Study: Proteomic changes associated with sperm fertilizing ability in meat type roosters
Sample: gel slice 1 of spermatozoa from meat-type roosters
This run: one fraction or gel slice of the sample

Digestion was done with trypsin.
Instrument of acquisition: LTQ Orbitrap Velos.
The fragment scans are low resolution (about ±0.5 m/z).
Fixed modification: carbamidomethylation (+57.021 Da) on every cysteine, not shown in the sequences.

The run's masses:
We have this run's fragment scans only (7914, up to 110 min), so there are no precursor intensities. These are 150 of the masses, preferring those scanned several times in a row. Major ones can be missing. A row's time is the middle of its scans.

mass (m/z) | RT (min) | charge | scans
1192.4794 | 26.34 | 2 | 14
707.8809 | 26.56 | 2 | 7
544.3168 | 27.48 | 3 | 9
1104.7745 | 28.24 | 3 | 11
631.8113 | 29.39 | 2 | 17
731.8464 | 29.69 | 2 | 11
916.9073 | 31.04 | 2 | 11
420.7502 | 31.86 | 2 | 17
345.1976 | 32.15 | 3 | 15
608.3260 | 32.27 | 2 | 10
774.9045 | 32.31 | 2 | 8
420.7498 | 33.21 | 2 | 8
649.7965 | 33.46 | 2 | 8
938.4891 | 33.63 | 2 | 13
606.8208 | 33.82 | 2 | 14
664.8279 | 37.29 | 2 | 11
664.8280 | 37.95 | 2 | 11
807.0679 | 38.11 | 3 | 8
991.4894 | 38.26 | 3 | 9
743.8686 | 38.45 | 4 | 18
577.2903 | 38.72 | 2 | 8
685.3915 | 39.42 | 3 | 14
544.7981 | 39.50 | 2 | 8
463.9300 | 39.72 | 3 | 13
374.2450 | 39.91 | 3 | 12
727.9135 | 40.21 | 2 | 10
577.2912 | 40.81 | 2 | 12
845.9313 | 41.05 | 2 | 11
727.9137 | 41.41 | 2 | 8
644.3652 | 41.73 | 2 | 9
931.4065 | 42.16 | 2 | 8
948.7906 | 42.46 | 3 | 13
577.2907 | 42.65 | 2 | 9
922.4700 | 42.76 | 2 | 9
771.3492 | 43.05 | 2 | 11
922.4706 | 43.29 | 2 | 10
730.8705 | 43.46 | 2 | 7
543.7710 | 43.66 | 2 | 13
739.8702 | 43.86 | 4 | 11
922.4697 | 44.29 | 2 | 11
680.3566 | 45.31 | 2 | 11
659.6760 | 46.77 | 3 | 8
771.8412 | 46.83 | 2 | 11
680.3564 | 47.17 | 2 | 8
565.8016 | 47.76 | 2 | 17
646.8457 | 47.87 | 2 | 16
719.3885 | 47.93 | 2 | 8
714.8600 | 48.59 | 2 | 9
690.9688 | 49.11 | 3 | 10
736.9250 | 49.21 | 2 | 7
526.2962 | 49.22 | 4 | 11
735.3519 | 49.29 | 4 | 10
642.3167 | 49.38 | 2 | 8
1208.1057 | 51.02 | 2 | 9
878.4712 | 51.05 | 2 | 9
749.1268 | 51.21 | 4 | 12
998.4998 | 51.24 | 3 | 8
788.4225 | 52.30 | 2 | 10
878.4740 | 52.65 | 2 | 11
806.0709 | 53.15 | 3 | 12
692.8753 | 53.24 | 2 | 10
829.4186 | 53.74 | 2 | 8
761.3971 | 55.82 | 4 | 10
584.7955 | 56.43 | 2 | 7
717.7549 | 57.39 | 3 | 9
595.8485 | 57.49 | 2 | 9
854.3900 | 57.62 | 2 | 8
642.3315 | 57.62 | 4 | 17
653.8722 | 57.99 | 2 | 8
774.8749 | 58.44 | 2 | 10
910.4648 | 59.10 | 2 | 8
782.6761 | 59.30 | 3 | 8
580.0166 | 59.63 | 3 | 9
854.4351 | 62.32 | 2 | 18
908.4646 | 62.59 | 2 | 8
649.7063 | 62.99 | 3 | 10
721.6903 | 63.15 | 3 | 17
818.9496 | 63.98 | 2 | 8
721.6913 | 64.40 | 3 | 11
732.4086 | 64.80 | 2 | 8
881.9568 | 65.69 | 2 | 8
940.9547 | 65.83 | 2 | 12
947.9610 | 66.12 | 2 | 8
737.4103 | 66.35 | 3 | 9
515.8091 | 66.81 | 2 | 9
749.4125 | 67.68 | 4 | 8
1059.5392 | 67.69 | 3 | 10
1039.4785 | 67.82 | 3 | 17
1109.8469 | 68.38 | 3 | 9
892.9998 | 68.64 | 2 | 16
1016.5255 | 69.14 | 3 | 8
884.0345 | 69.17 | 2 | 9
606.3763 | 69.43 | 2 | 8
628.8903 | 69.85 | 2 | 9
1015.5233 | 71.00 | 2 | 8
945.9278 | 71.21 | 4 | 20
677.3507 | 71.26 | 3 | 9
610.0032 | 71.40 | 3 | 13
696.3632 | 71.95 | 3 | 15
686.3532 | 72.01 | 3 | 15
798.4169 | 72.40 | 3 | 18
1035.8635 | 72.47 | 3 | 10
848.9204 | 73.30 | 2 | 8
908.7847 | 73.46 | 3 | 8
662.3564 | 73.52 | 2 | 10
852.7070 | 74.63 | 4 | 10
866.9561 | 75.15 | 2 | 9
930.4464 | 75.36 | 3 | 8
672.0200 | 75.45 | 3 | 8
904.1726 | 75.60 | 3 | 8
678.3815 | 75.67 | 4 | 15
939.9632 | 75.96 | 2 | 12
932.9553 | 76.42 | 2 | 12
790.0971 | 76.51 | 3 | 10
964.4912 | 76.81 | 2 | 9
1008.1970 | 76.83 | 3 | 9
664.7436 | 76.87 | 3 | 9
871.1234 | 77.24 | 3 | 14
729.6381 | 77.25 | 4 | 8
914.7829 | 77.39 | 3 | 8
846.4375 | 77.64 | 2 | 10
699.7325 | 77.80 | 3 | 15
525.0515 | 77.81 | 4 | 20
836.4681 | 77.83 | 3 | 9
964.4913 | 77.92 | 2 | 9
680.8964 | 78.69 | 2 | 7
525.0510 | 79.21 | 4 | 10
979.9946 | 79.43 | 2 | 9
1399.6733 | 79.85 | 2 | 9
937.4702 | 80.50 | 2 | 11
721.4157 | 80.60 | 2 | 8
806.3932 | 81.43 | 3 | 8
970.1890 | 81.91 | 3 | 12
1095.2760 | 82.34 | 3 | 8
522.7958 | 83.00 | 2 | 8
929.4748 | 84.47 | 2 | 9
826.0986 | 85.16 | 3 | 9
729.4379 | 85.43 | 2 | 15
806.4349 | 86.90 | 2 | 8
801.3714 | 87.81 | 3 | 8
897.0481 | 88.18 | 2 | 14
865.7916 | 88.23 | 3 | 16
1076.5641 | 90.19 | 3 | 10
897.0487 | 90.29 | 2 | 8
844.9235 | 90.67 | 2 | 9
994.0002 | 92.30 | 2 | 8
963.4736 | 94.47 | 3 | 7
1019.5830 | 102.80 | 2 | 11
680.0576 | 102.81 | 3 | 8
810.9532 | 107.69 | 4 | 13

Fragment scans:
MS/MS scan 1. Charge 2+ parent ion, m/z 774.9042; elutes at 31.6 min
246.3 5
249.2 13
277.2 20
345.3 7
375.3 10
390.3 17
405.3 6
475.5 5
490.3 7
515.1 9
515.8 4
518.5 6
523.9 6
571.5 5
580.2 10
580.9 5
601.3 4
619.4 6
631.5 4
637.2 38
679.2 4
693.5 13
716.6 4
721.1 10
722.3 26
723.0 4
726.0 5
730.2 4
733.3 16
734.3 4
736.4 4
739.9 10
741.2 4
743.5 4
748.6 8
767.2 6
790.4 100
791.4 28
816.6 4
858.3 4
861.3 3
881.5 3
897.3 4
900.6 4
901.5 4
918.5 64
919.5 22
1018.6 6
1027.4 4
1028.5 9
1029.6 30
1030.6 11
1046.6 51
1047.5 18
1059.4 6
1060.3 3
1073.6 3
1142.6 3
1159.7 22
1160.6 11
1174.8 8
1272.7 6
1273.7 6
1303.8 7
Shortlist:
1) YLLIQKGNEDEAR (0.99)
Source protein: Solute carrier family 2, facilitated glucose transporter member 5 (SLC2A5, F1NVV4)
Interpreted peaks:
y2 246.3
a2 249.2
b2 277.2
y3 375.3
b3 390.3
a4 475.5
y4 490.3
y9++ 523.9
y5-H2O 601.3
y5 619.4
b5 631.5
y11++ 637.2
y12++ 693.5
y6 733.3
y6 isotope 734.3
y7 790.4
y7 isotope 791.4
b7 816.6
y8-H2O 900.6
y8-NH3 901.5
y8 918.5
y8 isotope 919.5
y9-H2O 1028.5
y9-NH3 1029.6
y9-NH3 isotope 1030.6
y9 1046.6
y9 isotope 1047.5
y10-NH3 1142.6
y10 1159.7
y10 isotope 1160.6
b10 1174.8
y11 1272.7
b11 1303.8

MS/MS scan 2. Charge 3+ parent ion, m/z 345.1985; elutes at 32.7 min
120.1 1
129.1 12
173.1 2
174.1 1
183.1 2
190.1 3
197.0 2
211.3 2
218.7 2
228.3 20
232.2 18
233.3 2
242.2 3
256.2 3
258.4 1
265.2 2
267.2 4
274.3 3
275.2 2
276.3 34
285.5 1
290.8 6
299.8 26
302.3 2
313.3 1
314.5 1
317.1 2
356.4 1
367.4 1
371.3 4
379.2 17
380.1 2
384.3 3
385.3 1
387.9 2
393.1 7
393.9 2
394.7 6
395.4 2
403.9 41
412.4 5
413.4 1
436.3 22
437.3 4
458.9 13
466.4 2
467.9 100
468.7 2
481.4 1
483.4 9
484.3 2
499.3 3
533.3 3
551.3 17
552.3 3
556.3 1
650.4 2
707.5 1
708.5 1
Shortlist:
1) VKVGVN[Deamidated]GFGR (0.99)
Source protein: Glyceraldehyde-3-phosphate dehydrogenase (GAPDH, P00356)
Interpreted peaks:
y3++ 190.1
y4++ 218.7
b2 228.3
y2 232.2
b5++ 242.2
y5++ 276.3
b6++ 299.8
y3 379.2
y3 isotope 380.1
b4 384.3
b4 isotope 385.3
y8++ 403.9
y4 436.3
y4 isotope 437.3
y9-H2O++ 458.9
y9++ 467.9
b5 483.4
b5 isotope 484.3
y5 551.3
y5 isotope 552.3

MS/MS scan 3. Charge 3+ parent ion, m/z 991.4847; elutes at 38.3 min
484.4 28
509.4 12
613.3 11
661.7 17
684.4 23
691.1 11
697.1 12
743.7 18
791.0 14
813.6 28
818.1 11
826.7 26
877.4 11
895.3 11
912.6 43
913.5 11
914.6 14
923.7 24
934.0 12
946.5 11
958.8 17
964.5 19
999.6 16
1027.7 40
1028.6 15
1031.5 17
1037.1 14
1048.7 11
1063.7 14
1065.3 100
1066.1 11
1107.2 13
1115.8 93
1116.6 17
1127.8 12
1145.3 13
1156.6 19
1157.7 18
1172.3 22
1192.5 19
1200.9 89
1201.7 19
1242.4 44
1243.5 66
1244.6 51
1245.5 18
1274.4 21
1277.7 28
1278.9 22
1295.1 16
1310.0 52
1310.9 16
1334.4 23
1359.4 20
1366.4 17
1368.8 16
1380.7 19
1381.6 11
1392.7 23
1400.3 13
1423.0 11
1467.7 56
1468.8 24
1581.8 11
Shortlist:
1) KLLAM[Oxidation]GITGPEGHALSHSEDVEAEATHR (0.99)
Source protein: Dihydropyrimidinase (DPYS, A0A8V0YK52)
Interpreted peaks:
y4 484.4
y5 613.3
b13++ 661.7
y6 684.4
y12++ 691.1
b14++ 697.1
b7 743.7
y14++ 791.0
y7 813.6
y15++ 826.7
y16++ 895.3
y8 912.6
y8 isotope 913.5
y17++ 923.7
y9 1027.7
y9 isotope 1028.6
b20++ 1031.5
y20++ 1065.3
y21++ 1115.8
b11 1127.8
b22++ 1145.3
y10 1156.6
y23++ 1200.9
y11 1243.5
y11 isotope 1244.6
y24++ 1274.4
y25++ 1310.0
y26++ 1366.4
y12 1380.7
y12 isotope 1381.6
b14 1392.7
y27++ 1423.0
y13 1467.7
y13 isotope 1468.8

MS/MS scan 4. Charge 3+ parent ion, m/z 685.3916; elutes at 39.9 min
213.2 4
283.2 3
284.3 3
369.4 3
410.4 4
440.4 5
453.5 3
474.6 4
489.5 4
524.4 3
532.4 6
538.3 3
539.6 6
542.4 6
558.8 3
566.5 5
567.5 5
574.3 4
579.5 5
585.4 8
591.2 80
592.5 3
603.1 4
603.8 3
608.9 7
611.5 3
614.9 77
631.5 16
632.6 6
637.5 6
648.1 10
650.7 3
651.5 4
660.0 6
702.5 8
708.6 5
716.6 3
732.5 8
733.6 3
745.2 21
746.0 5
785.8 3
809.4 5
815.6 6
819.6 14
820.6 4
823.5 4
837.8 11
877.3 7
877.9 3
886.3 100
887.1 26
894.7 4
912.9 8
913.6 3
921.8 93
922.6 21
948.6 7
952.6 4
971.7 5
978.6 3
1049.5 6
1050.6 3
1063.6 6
Shortlist:
1) IVAPGKGILAADESTGSIAKR (0.99)
Source protein: Fructose-bisphosphate aldolase (ALDOA, A0A8V0X091)
Interpreted peaks:
b2 213.2
y10++ 532.4
b6 566.5
y18-H2O+++ or y18-NH3+++ 585.4
y18+++ 591.2
y19+++ 614.9
y6 631.5
y6 isotope 632.6
y20+++ 648.1
y13++ 660.0
y14++ 716.6
y7 732.5
y7 isotope 733.6
y15++ 745.2
y8 819.6
y8 isotope 820.6
y17++ 837.8
y18++ 886.3
y19++ 921.8
y9 948.6
y10 1063.6

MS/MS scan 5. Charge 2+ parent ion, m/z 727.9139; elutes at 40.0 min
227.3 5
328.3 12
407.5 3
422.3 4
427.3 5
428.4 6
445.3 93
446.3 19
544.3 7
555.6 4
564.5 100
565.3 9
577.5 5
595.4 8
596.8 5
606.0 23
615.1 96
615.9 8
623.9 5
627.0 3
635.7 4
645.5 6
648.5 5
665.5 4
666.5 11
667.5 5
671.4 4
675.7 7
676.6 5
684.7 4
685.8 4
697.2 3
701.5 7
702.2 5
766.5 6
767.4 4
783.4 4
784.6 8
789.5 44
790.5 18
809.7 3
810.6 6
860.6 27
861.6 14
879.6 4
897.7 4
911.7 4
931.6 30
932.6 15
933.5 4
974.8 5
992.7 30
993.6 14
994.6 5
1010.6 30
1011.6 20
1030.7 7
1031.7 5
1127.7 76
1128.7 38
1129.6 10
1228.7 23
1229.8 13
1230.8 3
Shortlist:
1) LITPVAAGSTVPSNK (0.99)
Source protein: L-lactate dehydrogenase B chain (LDHB, P00337)
Interpreted peaks:
b2 227.3
b3 328.3
b4-H2O 407.5
y4-H2O 427.3
y4 445.3
y4 isotope 446.3
y5 544.3
y12++ 564.5
b6-H2O 577.5
b6 595.4
y13-H2O++ 606.0
y13++ 615.1
y6 645.5
b7-H2O 648.5
b7 666.5
b7 isotope 667.5
y14++ 671.4
y8 789.5
y8 isotope 790.5
b9 810.6
y9 860.6
y9 isotope 861.6
b10 911.7
y10 931.6
y10 isotope 932.6
b11-H2O 992.7
b11-H2O isotope 993.6
b11 1010.6
b11 isotope 1011.6
y11 1030.7
y11 isotope 1031.7
y12 1127.7
y12 isotope 1128.7
y13 1228.7
y13 isotope 1229.8

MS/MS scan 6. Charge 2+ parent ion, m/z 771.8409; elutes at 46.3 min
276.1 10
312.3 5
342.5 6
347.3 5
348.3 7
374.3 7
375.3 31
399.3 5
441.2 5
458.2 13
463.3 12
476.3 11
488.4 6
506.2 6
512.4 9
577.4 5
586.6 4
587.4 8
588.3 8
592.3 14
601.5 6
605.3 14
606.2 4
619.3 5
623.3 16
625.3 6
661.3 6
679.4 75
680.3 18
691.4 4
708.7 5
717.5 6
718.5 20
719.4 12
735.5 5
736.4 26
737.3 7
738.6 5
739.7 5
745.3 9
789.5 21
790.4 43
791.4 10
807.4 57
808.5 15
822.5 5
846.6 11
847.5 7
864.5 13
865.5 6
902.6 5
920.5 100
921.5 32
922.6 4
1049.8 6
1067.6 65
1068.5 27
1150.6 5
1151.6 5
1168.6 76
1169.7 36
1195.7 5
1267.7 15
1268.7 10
Shortlist:
1) CN[Deamidated]VTFLQSEDGSGK (0.98)
Source protein: hexokinase (HK3, A0A8V0Y5M6)
Interpreted peaks:
b2 276.1
a3 347.3
y4 348.3
b3 375.3
b4-H2O 458.2
y5 463.3
b4 476.3
y6 592.3
b5-H2O 605.3
b5 623.3
y7-H2O 661.3
y7 679.4
y7 isotope 680.3
b6-H2O 718.5
b6 736.4
b6 isotope 737.3
y8-H2O 789.5
y8-NH3 790.4
y8-NH3 isotope 791.4
y8 807.4
y8 isotope 808.5
b7-H2O 846.6
b7 864.5
b7 isotope 865.5
y9-H2O 902.6
y9 920.5
y9 isotope 921.5
y10 1067.6
y10 isotope 1068.5
y11-H2O 1150.6
y11 1168.6
y11 isotope 1169.7
b10 1195.7
y12 1267.7
y12 isotope 1268.7

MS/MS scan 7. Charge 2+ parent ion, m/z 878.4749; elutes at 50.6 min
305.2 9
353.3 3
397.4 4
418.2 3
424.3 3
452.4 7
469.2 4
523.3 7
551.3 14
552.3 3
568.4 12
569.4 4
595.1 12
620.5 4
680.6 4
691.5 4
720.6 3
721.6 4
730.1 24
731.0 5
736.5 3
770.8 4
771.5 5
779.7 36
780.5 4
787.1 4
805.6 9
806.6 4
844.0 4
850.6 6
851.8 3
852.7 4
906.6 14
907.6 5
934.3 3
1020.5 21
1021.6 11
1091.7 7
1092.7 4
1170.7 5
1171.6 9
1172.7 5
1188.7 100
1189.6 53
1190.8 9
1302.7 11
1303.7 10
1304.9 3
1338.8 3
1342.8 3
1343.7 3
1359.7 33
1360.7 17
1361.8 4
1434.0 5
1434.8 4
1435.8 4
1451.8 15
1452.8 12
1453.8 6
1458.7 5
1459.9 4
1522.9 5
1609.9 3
Shortlist:
1) VVVVGNPANTNCLIASK (0.99)
Source protein: Malate dehydrogenase, cytoplasmic (MDH1, Q5ZME2)
Interpreted peaks:
y3 305.2
b4 397.4
y4 418.2
b6-NH3 551.3
b6-NH3 isotope 552.3
b6 568.4
b6 isotope 569.4
y11++ 595.1
y13++ 680.6
y6 691.5
y14++ 730.1
b8 736.5
y15++ 779.7
y7 805.6
y7 isotope 806.6
b9 850.6
b9 isotope 851.8
y8 906.6
y8 isotope 907.6
y9 1020.5
y9 isotope 1021.6
y10 1091.7
y10 isotope 1092.7
y11-H2O 1170.7
y11-NH3 1171.6
y11-NH3 isotope 1172.7
y11 1188.7
y11 isotope 1189.6
y12 1302.7
y12 isotope 1303.7
b13 1338.8
y13 1359.7
y13 isotope 1360.7
b14 1451.8
b14 isotope 1452.8
y14 1458.7
y14 isotope 1459.9
b15 1522.9
b16 1609.9

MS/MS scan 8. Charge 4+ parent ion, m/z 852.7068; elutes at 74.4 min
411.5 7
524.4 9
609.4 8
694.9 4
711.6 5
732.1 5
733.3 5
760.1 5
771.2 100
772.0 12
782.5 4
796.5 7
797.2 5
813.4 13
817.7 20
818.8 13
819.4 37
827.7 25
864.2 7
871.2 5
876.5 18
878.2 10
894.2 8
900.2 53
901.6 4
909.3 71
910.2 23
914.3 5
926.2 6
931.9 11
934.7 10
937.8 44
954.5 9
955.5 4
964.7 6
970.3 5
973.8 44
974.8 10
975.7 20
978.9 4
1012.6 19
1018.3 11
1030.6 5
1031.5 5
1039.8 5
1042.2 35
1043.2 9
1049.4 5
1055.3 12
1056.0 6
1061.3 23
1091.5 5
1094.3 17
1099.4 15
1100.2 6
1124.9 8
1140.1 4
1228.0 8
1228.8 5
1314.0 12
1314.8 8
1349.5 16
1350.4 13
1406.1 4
Shortlist:
1) KVEQLIAGDGSLNHEYLPILGLPEFRANASR (0.99)
Source protein: Aspartate aminotransferase, cytoplasmic (GOT1, P00504)
Interpreted peaks:
y9++ 524.4
y11++ 609.4
b6 711.6
b14++ 732.1
y14++ or y20+++ 771.2
b7 782.5
b15++ 796.5
y15++ 827.7
y24+++ 876.5
b16++ 878.2
y25+++ or y16-H2O++ 900.2
y16++ 909.3
b17++ 934.7
y26+++ 937.8
b9 954.5
b9 isotope 955.5
y17++ 973.8
b19++ 1039.8
y18++ 1042.2
y29+++ 1061.3
y30+++ 1094.3
y19++ 1099.4
b21++ 1124.9
y22++ 1228.0
y24++ 1314.0
y25++ 1349.5

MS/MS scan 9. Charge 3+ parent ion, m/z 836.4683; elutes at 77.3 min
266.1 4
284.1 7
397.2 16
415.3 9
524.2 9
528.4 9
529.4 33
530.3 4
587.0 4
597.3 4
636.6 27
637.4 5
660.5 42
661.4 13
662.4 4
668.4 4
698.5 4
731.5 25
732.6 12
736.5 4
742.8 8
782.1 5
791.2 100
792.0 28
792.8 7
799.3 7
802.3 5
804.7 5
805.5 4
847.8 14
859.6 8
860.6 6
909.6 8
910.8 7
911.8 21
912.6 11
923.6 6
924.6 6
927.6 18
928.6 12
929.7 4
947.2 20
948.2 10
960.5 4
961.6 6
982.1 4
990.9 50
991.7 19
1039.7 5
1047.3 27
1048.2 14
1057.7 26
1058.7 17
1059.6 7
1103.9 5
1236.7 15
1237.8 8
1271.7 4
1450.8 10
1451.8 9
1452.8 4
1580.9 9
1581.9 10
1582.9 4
Shortlist:
1) [Acetyl]-ASTLISAKLPPDVDPTKAPIAFGR (0.99)
Source protein: Radial spoke head 14 homolog (RSPH14, A0A8V1ADH4)
Interpreted peaks:
b3-H2O 284.1
b4-H2O 397.2
b4 415.3
b5 528.4
y10++ 529.4
b6-H2O 597.3
y12++ 636.6
y6 660.5
y6 isotope 661.4
y20+++ 698.5
y7 731.5
y7 isotope 732.6
y14++ 742.8
y15-H2O++ 782.1
y15++ 791.2
y16++ 847.8
y8 859.6
y8 isotope 860.6
b9-H2O 909.6
y17++ 911.8
b9 927.6
b9 isotope 928.6
y18++ 947.2
y9 960.5
y19++ 990.9
y10-H2O 1039.7
y20++ 1047.3
y10 1057.7
y10 isotope 1058.7
b12 1236.7
b12 isotope 1237.8
y12 1271.7
b14 1450.8
b14 isotope 1451.8
y15 1580.9
y15 isotope 1581.9

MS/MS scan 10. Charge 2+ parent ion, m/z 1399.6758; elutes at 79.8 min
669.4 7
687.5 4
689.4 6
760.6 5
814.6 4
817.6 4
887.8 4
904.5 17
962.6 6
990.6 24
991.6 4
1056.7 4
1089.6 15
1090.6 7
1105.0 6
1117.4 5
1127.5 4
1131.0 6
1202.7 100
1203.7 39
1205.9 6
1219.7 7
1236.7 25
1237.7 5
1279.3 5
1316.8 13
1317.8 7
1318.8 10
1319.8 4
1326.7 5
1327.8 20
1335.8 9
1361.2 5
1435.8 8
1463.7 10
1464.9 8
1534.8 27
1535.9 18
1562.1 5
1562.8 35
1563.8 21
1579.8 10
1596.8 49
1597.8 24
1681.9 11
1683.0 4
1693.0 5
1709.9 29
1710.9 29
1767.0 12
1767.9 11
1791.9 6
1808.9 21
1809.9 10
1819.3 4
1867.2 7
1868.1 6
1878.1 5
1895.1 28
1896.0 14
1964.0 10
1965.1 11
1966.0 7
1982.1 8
Shortlist:
1) SGPFGQIFRPDNFVFGQSGAGNNWAK (0.99)
Source protein: a variant or close relative of Tubulin beta-3 chain (P09206)
Interpreted peaks:
b7-H2O 669.4
b7 687.5
y6 689.4
y7 760.6
y9 904.5
a9 962.6
b9 990.6
b9 isotope 991.6
y19++ 1056.7
y11 1089.6
y11 isotope 1090.6
b11 1202.7
b11 isotope 1203.7
y12-NH3 1219.7
y12 1236.7
y12 isotope 1237.7
y23++ 1279.3
b12 1316.8
y24-H2O++ or y13-NH3 1318.8
b25++ 1326.7
y24++ 1327.8
y13 1335.8
a13 1435.8
b13 1463.7
a14 1534.8
b14 1562.8
b14 isotope 1563.8
y15-NH3 1579.8
y15 1596.8
y15 isotope 1597.8
a15 1681.9
b15-NH3 1693.0
b15 1709.9
b15 isotope 1710.9
b16 1767.0
b16 isotope 1767.9
y17-NH3 1791.9
y17 1808.9
y17 isotope 1809.9
b17-NH3 1878.1
b17 1895.1
b17 isotope 1896.0
b18-H2O 1964.0
b18 1982.1

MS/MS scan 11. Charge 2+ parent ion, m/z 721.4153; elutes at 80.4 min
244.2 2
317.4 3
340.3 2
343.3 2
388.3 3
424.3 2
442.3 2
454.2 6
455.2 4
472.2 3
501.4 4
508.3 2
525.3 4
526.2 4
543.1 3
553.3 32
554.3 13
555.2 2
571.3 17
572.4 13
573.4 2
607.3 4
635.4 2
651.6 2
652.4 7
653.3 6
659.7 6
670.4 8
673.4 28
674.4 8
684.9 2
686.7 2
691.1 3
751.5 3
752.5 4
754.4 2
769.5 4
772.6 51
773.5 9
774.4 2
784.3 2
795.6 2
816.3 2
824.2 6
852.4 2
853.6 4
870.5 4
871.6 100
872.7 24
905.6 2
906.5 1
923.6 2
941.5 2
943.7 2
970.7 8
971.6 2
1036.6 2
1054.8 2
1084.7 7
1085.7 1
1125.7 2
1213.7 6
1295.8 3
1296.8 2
Shortlist:
1) EVENVVVTALAGLK (0.99)
Source protein: Creatine kinase S-type, mitochondrial (CKMT2, P11009)
Interpreted peaks:
y3 317.4
b3-H2O 340.3
y4 388.3
b4-H2O 454.2
b4 472.2
y5 501.4
y11++ 543.1
b5-H2O 553.3
b5 571.3
y6 572.4
y6 isotope 573.4
y12++ 607.3
b6-H2O 652.4
b6 670.4
y7 673.4
y7 isotope 674.4
b7-H2O 751.5
b7-NH3 752.5
b7 769.5
y8 772.6
y8 isotope 773.5
b8-H2O 852.4
b8 870.5
y9 871.6
y9 isotope 872.7
b9 941.5
y10 970.7
y10 isotope 971.6
b10-H2O 1036.6
y11 1084.7
y11 isotope 1085.7
b11 1125.7
y12 1213.7

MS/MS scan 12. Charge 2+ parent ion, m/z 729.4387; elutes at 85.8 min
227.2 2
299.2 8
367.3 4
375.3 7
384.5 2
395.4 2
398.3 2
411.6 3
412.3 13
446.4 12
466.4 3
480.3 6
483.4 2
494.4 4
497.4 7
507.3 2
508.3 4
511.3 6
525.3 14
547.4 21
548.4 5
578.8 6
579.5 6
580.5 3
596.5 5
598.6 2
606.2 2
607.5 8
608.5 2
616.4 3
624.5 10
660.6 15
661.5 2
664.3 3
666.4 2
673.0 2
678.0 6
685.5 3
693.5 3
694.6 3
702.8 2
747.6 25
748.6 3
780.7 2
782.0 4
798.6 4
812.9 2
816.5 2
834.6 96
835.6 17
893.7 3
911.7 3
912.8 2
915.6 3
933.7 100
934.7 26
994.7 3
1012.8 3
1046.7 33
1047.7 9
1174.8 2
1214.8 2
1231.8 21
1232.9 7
Shortlist:
1) LIGQIVSSITASLR (0.99)
Source protein: Tubulin alpha chain (TUBA3E, F1NWX0) (or a close relative)
Interpreted peaks:
b2 227.2
y3 375.3
a4 384.5
b4-NH3 395.4
b4 412.3
y4 446.4
a5 497.4
b5-H2O 507.3
b5-NH3 508.3
b5 525.3
y5 547.4
y5 isotope 548.4
a6 596.5
b6-NH3 607.5
b6-NH3 isotope 608.5
y12++ 616.4
b6 624.5
y6 660.6
y6 isotope 661.5
y13++ 673.0
b7-H2O 693.5
y7 747.6
y7 isotope 748.6
b8 798.6
y8-H2O 816.5
y8 834.6
y8 isotope 835.6
b9-H2O 893.7
b9 911.7
b9 isotope 912.8
y9-H2O 915.6
y9 933.7
y9 isotope 934.7
b10-H2O 994.7
b10 1012.8
y10 1046.7
y10 isotope 1047.7
y11 1174.8
y12-NH3 1214.8
y12 1231.8
y12 isotope 1232.9

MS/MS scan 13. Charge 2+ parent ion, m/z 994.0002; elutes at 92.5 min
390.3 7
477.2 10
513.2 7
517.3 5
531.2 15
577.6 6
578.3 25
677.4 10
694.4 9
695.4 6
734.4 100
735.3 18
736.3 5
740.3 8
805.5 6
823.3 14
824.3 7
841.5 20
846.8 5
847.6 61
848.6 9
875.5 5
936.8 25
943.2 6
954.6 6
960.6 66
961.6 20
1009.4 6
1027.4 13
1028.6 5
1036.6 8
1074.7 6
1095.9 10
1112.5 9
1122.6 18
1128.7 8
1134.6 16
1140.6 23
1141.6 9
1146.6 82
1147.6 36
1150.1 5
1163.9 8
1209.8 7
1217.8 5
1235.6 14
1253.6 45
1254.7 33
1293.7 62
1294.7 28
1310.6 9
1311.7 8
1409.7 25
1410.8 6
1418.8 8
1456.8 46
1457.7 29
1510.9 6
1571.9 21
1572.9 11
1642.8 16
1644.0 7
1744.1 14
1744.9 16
Shortlist:
1) DKTADYFWLIGVTSWGK (0.99)
Source protein: Acrosin (ACR, A0A1D5NYZ9)
Interpreted peaks:
y3 390.3
y4 477.2
b5-H2O 513.2
b5 531.2
y5 578.3
y6 677.4
b6 694.4
y7 734.4
y7 isotope 735.3
b7-H2O 823.3
b7 841.5
y8 847.6
y8 isotope 848.6
y16++ 936.8
y9 960.6
y9 isotope 961.6
b8-H2O 1009.4
b8 1027.4
b8 isotope 1028.6
a9 1112.5
b9-H2O 1122.6
y10-H2O 1128.7
b9 1140.6
b9 isotope 1141.6
y10 1146.6
y10 isotope 1147.6
b10-H2O 1235.6
b10 1253.6
b10 isotope 1254.7
y11 1293.7
y11 isotope 1294.7
b11 1310.6
b11 isotope 1311.7
b12 1409.7
b12 isotope 1410.8
y12 1456.8
y12 isotope 1457.7
b13 1510.9
y13 1571.9
y13 isotope 1572.9
y14 1642.8
y14 isotope 1644.0
y15 1744.1
y15 isotope 1744.9

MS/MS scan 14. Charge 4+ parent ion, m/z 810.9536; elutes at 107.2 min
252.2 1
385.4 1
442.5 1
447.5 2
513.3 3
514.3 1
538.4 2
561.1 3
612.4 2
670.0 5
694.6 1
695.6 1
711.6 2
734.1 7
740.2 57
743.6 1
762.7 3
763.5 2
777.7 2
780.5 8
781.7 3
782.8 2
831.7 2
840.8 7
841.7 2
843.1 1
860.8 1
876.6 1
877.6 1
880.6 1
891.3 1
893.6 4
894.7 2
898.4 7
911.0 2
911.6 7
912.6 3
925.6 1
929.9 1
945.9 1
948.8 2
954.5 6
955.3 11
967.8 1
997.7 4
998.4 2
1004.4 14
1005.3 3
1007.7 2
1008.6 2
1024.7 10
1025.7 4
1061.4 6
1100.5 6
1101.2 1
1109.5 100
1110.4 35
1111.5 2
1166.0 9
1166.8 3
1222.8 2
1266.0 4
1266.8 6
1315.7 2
Shortlist:
1) NHFGGVVSLIPIVLDGVKEWLSHTEKLPR (0.99)
Source protein: Sperm acrosome associated 9 (SPACA9, A0A8V1AHR8)
Interpreted peaks:
b5 513.3
b5 isotope 514.3
b6 612.4
y19+++ 740.2
y12++ 762.7
b8-H2O 780.5
y14-H2O++ 831.7
y14++ 840.8
b9-H2O 893.6
b9-H2O isotope 894.7
b9 911.6
b9 isotope 912.6
y16++ 954.5
y17++ 1004.4
b10-NH3 1007.7
b10-NH3 isotope 1008.6
b10 1024.7
b10 isotope 1025.7
y19++ 1109.5
y20++ 1166.0
y22++ 1266.0
y10 1266.8

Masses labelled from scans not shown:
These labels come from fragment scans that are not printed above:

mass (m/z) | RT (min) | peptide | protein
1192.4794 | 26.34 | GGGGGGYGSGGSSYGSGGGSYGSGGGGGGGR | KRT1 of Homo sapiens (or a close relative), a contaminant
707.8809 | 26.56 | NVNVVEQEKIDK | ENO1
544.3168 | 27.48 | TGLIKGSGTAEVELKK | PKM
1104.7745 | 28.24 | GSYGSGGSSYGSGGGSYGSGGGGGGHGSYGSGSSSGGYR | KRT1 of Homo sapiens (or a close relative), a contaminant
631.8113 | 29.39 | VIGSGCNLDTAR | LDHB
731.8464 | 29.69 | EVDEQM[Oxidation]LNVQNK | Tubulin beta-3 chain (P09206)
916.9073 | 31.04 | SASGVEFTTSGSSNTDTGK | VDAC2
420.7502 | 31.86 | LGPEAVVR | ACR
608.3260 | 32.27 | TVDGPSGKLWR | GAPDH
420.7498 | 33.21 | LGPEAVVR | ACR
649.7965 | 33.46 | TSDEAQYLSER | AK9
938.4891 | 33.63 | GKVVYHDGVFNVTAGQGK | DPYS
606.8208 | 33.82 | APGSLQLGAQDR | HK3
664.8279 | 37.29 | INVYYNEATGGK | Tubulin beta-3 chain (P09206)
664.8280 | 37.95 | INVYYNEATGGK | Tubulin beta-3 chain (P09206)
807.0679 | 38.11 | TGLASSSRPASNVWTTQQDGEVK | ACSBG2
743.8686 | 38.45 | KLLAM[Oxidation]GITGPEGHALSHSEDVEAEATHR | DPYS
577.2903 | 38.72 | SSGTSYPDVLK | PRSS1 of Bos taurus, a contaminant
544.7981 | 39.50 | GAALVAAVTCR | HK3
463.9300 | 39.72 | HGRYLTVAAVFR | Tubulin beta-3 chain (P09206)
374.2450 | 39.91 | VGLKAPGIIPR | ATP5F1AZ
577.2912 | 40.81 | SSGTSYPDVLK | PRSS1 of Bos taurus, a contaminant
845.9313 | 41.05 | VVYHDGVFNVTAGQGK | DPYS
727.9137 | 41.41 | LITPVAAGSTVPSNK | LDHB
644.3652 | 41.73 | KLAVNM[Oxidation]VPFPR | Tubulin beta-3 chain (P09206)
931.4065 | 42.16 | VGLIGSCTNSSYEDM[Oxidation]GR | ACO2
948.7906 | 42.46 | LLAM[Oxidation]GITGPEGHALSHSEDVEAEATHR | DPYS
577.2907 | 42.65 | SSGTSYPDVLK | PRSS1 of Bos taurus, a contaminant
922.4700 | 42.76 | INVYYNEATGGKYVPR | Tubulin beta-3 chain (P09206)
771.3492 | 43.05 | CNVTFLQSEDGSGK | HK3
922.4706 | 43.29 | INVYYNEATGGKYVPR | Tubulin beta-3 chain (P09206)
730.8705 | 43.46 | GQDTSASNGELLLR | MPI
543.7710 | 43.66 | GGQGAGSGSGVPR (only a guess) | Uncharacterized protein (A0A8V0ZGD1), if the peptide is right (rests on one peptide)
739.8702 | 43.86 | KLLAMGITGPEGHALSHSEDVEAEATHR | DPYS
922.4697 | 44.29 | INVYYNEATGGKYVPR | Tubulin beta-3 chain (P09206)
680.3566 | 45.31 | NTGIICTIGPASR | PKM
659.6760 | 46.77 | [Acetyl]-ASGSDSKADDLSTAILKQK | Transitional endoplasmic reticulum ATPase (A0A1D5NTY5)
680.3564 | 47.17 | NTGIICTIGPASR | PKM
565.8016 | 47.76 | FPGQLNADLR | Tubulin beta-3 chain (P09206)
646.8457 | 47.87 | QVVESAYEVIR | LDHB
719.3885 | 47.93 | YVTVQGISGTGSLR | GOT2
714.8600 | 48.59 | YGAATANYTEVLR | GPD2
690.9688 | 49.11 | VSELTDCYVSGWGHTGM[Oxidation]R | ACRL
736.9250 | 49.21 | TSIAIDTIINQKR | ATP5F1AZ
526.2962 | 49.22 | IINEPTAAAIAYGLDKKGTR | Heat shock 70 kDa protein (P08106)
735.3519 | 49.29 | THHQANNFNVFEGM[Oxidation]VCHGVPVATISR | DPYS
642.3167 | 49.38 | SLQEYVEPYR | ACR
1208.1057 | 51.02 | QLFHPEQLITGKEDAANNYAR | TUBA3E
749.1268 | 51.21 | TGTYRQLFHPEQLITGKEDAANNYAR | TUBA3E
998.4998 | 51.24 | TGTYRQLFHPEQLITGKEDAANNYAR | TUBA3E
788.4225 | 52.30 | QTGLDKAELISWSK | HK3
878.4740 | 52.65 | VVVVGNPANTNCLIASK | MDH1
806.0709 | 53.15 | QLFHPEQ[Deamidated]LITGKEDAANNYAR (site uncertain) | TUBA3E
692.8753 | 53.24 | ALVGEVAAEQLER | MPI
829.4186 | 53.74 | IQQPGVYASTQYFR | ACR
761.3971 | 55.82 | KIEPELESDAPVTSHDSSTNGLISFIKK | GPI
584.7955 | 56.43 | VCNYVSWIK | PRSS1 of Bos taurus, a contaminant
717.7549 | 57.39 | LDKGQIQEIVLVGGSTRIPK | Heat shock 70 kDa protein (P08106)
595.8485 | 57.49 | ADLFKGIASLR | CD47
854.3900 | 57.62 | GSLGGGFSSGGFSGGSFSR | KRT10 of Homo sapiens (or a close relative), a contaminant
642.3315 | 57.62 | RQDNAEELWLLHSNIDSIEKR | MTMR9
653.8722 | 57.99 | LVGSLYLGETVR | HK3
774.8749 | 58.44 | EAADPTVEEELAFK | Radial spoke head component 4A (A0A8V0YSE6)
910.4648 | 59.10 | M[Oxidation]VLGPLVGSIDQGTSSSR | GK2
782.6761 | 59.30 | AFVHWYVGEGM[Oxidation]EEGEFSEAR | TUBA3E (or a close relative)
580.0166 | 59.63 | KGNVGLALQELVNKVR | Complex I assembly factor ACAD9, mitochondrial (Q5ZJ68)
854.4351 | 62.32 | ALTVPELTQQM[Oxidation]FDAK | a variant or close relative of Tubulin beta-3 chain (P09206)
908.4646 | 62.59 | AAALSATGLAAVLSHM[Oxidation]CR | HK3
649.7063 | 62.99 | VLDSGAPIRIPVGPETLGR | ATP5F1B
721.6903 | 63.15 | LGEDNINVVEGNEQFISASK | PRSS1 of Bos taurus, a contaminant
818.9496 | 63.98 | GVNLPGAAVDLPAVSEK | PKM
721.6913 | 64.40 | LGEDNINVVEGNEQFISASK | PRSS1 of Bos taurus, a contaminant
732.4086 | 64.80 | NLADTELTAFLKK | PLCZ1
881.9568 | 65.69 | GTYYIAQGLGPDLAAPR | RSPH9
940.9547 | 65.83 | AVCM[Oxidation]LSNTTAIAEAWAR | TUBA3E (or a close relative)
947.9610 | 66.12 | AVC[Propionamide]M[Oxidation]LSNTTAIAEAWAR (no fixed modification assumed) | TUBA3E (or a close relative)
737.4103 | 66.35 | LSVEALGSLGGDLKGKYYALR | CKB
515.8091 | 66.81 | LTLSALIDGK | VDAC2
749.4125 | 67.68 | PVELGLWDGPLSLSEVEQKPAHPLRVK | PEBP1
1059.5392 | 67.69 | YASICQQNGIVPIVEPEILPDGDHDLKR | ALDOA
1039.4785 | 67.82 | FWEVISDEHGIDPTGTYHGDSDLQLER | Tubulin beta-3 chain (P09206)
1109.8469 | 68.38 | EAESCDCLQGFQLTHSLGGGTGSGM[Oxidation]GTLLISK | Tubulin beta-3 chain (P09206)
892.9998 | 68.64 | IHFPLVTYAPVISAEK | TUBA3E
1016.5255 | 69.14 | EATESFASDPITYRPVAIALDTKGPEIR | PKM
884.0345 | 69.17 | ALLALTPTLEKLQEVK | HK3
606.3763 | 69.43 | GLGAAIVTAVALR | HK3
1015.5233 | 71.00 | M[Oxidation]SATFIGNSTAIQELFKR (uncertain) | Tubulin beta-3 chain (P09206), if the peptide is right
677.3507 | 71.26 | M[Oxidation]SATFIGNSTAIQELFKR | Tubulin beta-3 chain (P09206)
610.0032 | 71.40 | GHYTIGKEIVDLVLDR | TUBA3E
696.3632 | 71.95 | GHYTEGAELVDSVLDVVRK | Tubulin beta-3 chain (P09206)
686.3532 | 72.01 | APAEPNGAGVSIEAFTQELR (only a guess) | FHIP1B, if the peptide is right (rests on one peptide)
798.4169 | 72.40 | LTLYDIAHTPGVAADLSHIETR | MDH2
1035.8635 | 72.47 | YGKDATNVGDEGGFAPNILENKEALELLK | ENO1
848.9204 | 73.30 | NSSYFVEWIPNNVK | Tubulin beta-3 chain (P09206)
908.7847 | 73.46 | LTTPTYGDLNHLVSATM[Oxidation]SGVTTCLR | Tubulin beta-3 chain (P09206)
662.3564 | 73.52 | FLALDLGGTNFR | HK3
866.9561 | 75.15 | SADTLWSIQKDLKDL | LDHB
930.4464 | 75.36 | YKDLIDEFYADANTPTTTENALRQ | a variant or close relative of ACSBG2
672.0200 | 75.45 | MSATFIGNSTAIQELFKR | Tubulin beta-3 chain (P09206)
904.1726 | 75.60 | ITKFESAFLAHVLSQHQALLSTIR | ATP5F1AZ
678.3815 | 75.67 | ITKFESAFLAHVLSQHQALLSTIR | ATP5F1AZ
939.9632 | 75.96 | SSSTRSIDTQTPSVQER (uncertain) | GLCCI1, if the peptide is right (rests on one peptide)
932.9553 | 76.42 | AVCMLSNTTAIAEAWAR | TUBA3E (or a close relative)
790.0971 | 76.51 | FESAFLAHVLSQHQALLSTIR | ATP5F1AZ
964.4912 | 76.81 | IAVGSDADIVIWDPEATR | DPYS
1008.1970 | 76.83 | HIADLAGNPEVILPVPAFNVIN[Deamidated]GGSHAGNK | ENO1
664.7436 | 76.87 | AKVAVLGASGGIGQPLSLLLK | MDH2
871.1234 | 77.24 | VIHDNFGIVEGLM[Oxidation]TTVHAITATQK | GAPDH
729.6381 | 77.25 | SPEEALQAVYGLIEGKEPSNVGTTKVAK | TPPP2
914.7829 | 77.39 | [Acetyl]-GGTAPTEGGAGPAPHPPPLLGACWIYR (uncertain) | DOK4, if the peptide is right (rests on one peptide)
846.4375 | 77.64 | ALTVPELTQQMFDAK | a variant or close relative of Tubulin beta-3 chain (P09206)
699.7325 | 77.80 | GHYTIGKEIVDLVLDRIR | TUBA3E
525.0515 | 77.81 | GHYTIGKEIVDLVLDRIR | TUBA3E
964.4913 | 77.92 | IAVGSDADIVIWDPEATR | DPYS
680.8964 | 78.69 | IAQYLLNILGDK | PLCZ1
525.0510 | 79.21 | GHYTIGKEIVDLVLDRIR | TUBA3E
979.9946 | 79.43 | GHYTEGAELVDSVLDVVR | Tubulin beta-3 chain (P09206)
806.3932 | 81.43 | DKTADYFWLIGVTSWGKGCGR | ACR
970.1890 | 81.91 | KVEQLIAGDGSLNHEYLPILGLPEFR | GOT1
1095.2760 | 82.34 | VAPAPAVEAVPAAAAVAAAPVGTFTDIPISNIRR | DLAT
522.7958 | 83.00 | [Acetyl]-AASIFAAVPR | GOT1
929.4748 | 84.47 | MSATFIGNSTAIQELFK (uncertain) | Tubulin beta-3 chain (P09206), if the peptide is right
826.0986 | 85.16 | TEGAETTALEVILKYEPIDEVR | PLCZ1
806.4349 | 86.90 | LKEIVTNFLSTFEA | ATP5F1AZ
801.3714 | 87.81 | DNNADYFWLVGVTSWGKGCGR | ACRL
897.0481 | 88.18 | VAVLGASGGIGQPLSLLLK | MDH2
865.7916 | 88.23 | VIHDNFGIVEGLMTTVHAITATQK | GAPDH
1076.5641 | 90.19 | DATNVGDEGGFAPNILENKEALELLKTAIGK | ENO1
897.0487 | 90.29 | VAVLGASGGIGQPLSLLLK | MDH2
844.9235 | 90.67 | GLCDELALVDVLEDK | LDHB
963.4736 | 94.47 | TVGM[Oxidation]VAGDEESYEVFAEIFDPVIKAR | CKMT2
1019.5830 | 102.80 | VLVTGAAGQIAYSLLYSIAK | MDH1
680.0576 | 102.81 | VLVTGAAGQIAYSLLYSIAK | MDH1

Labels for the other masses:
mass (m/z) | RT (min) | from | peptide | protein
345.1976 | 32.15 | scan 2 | VKVGVN[Deamidated]GFGR | GAPDH
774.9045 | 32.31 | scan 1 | YLLIQKGNEDEAR | SLC2A5
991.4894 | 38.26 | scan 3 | KLLAM[Oxidation]GITGPEGHALSHSEDVEAEATHR | DPYS
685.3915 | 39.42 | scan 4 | IVAPGKGILAADESTGSIAKR | ALDOA
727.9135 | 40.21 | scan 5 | LITPVAAGSTVPSNK | LDHB
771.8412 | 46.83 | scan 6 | CN[Deamidated]VTFLQSEDGSGK | HK3
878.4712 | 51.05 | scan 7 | VVVVGNPANTNCLIASK | MDH1
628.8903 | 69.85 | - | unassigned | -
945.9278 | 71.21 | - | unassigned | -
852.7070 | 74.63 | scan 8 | KVEQLIAGDGSLNHEYLPILGLPEFRANASR | GOT1
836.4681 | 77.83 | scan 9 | [Acetyl]-ASTLISAKLPPDVDPTKAPIAFGR | RSPH14
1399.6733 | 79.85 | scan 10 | SGPFGQIFRPDNFVFGQSGAGNNWAK | a variant or close relative of Tubulin beta-3 chain (P09206)
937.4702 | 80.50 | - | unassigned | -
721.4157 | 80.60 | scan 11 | EVENVVVTALAGLK | CKMT2
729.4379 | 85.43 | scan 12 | LIGQIVSSITASLR | TUBA3E (or a close relative)
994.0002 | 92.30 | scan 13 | DKTADYFWLIGVTSWGK | ACR
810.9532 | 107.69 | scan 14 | NHFGGVVSLIPIVLDGVKEWLSHTEKLPR | SPACA9

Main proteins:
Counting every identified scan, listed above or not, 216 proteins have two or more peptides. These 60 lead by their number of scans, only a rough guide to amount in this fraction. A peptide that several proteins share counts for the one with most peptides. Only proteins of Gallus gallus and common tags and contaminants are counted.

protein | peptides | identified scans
Tubulin beta-3 chain (P09206) | 28 | 658
Tubulin alpha chain (TUBA3E, F1NWX0) | 28 | 461
hexokinase (HK3, A0A8V0Y5M6) | 36 | 316
Dihydropyrimidinase (DPYS, A0A8V0YK52) | 25 | 284
Serine protease 1 (PRSS1, P00760, Bos taurus), a common contaminant | 9 | 262
Alpha-enolase (ENO1, P51913) | 44 | 237
Creatine kinase S-type, mitochondrial (CKMT2, P11009) | 29 | 221
Creatine kinase B-type (CKB, P05122) | 31 | 182
Fructose-bisphosphate aldolase (ALDOA, A0A8V0X091) | 23 | 171
Pyruvate kinase PKM (PKM, P00548) | 31 | 169
Albumin (ALB, P19121) | 33 | 152
L-lactate dehydrogenase B chain (LDHB, P00337) | 19 | 152
Tubulin polymerization promoting protein family member 2 (TPPP2, A0A8V0YA00) | 18 | 143
ATP synthase subunit alpha (ATP5F1AZ, A0A1D5PN54) | 25 | 137
ATP synthase F(1) complex catalytic subunit beta, mitochondrial (ATP5F1B, Q5ZLC5) | 25 | 127
Solute carrier family 2, facilitated glucose transporter member 3 (SLC2A3, P28568) | 13 | 127
Malate dehydrogenase (MDH2, E1BVT3) | 18 | 122
Glyceraldehyde-3-phosphate dehydrogenase (GAPDH, P00356) | 13 | 120
Aspartate aminotransferase, cytoplasmic (GOT1, P00504) | 18 | 117
1-phosphatidylinositol 4,5-bisphosphate phosphodiesterase zeta-1 (PLCZ1, Q2VRL0) | 26 | 116
Keratin, type II cytoskeletal 1 (KRT1, P04264, Homo sapiens), a common contaminant | 17 | 115
Acrosin (ACRL, A0A8V0Y0N1) | 7 | 115
Ovotransferrin (P02789) | 26 | 104
Heat shock cognate 71 kDa protein (HSPA8, O73885) | 23 | 94
Acrosin (ACR, A0A1D5NYZ9) | 8 | 88
Aspartate aminotransferase, mitochondrial (GOT2, P00508) | 20 | 85
Non-selective voltage-gated ion channel VDAC2 (VDAC2, A0A8V0ZV58) | 16 | 84
Myotubularin-related protein 9 (MTMR9, A0A8V0YK87) | 17 | 80
Malate dehydrogenase, cytoplasmic (MDH1, Q5ZME2) | 20 | 77
Aconitate hydratase, mitochondrial (ACO2, Q8AYI3) | 19 | 74
Glucose-6-phosphate isomerase (GPI, A0A8V0XXA9) | 16 | 66
Importin-5 (IPO5, A0A8V0XP15) | 17 | 60
Leukocyte surface antigen CD47 (CD47, A0A8V0XHV1) | 8 | 55
Glycerol-3-phosphate dehydrogenase (GPD2, F1NCA2) | 15 | 54
Phosphoglycerate kinase (PGK, P51903) | 16 | 53
Heat shock protein HSP 90-alpha (HSP90AA1, P11501) | 13 | 53
Heat shock 70 kDa protein (P08106) | 12 | 51
Sperm acrosome associated 9 (SPACA9, A0A8V1AHR8) | 9 | 48
Radial spoke head component 4A (LOC107049033, A0A8V0YSE6) | 11 | 45
Keratin, type II cytoskeletal 2 epidermal (KRT2, P35908, Homo sapiens), a common contaminant | 10 | 43
glycerol kinase (GK2, A0A8V0X4V1) | 9 | 42
Long-chain-fatty-acid--CoA ligase ACSBG2 (ACSBG2, Q5ZKR7) | 11 | 41
Keratin, type I cytoskeletal 10 (KRT10, P13645, Homo sapiens), a common contaminant | 8 | 41
Triosephosphate isomerase (TPI1, P00940) | 11 | 39
Phosphatidylethanolamine-binding protein 1 (PEBP1, A0A8V0ZTA5) | 9 | 39
Complex I assembly factor ACAD9, mitochondrial (RCJMB04_20f2, Q5ZJ68) | 11 | 36
ATP-dependent 6-phosphofructokinase (PFKP, A0A8V0XHN0) | 10 | 36
Dynein axonemal heavy chain 8 (DNAH8, A0A8V0ZII5) | 18 | 35
Dynein axonemal heavy chain 17 (DNAH17, A0A8V1ALF6) | 16 | 33
Mitochondria-eating protein (SPATA18, E1BW58) | 8 | 31
Mannose-6-phosphate isomerase (MPI, A0A1D5Q008) | 4 | 30
Outer dynein arm docking complex subunit 2 (ARMC4, A0A8V0XG65) | 9 | 27
Solute carrier family 2, facilitated glucose transporter member 5 (SLC2A5, F1NVV4) | 4 | 27
Phosphoglycerate mutase 1 (PGAM1, Q5ZLN1) | 8 | 26
Dynein axonemal intermediate chain 2 (DNAI2, F1NQ70) | 11 | 25
Cytochrome b-c1 complex subunit 2, mitochondrial (UQCRC2, A0A8V0YZL1) | 12 | 24
Citrate synthase (CS, A0A8V1A0Y3) | 11 | 24
Radial spoke head protein 9 homolog (RSPH9, A0A8V0ZAM7) | 7 | 24
Transitional endoplasmic reticulum ATPase (LOC430766, A0A1D5NTY5) | 7 | 24
Fructose-bisphosphate aldolase (ALDOA, A0A8V0X4F7) | 6 | 24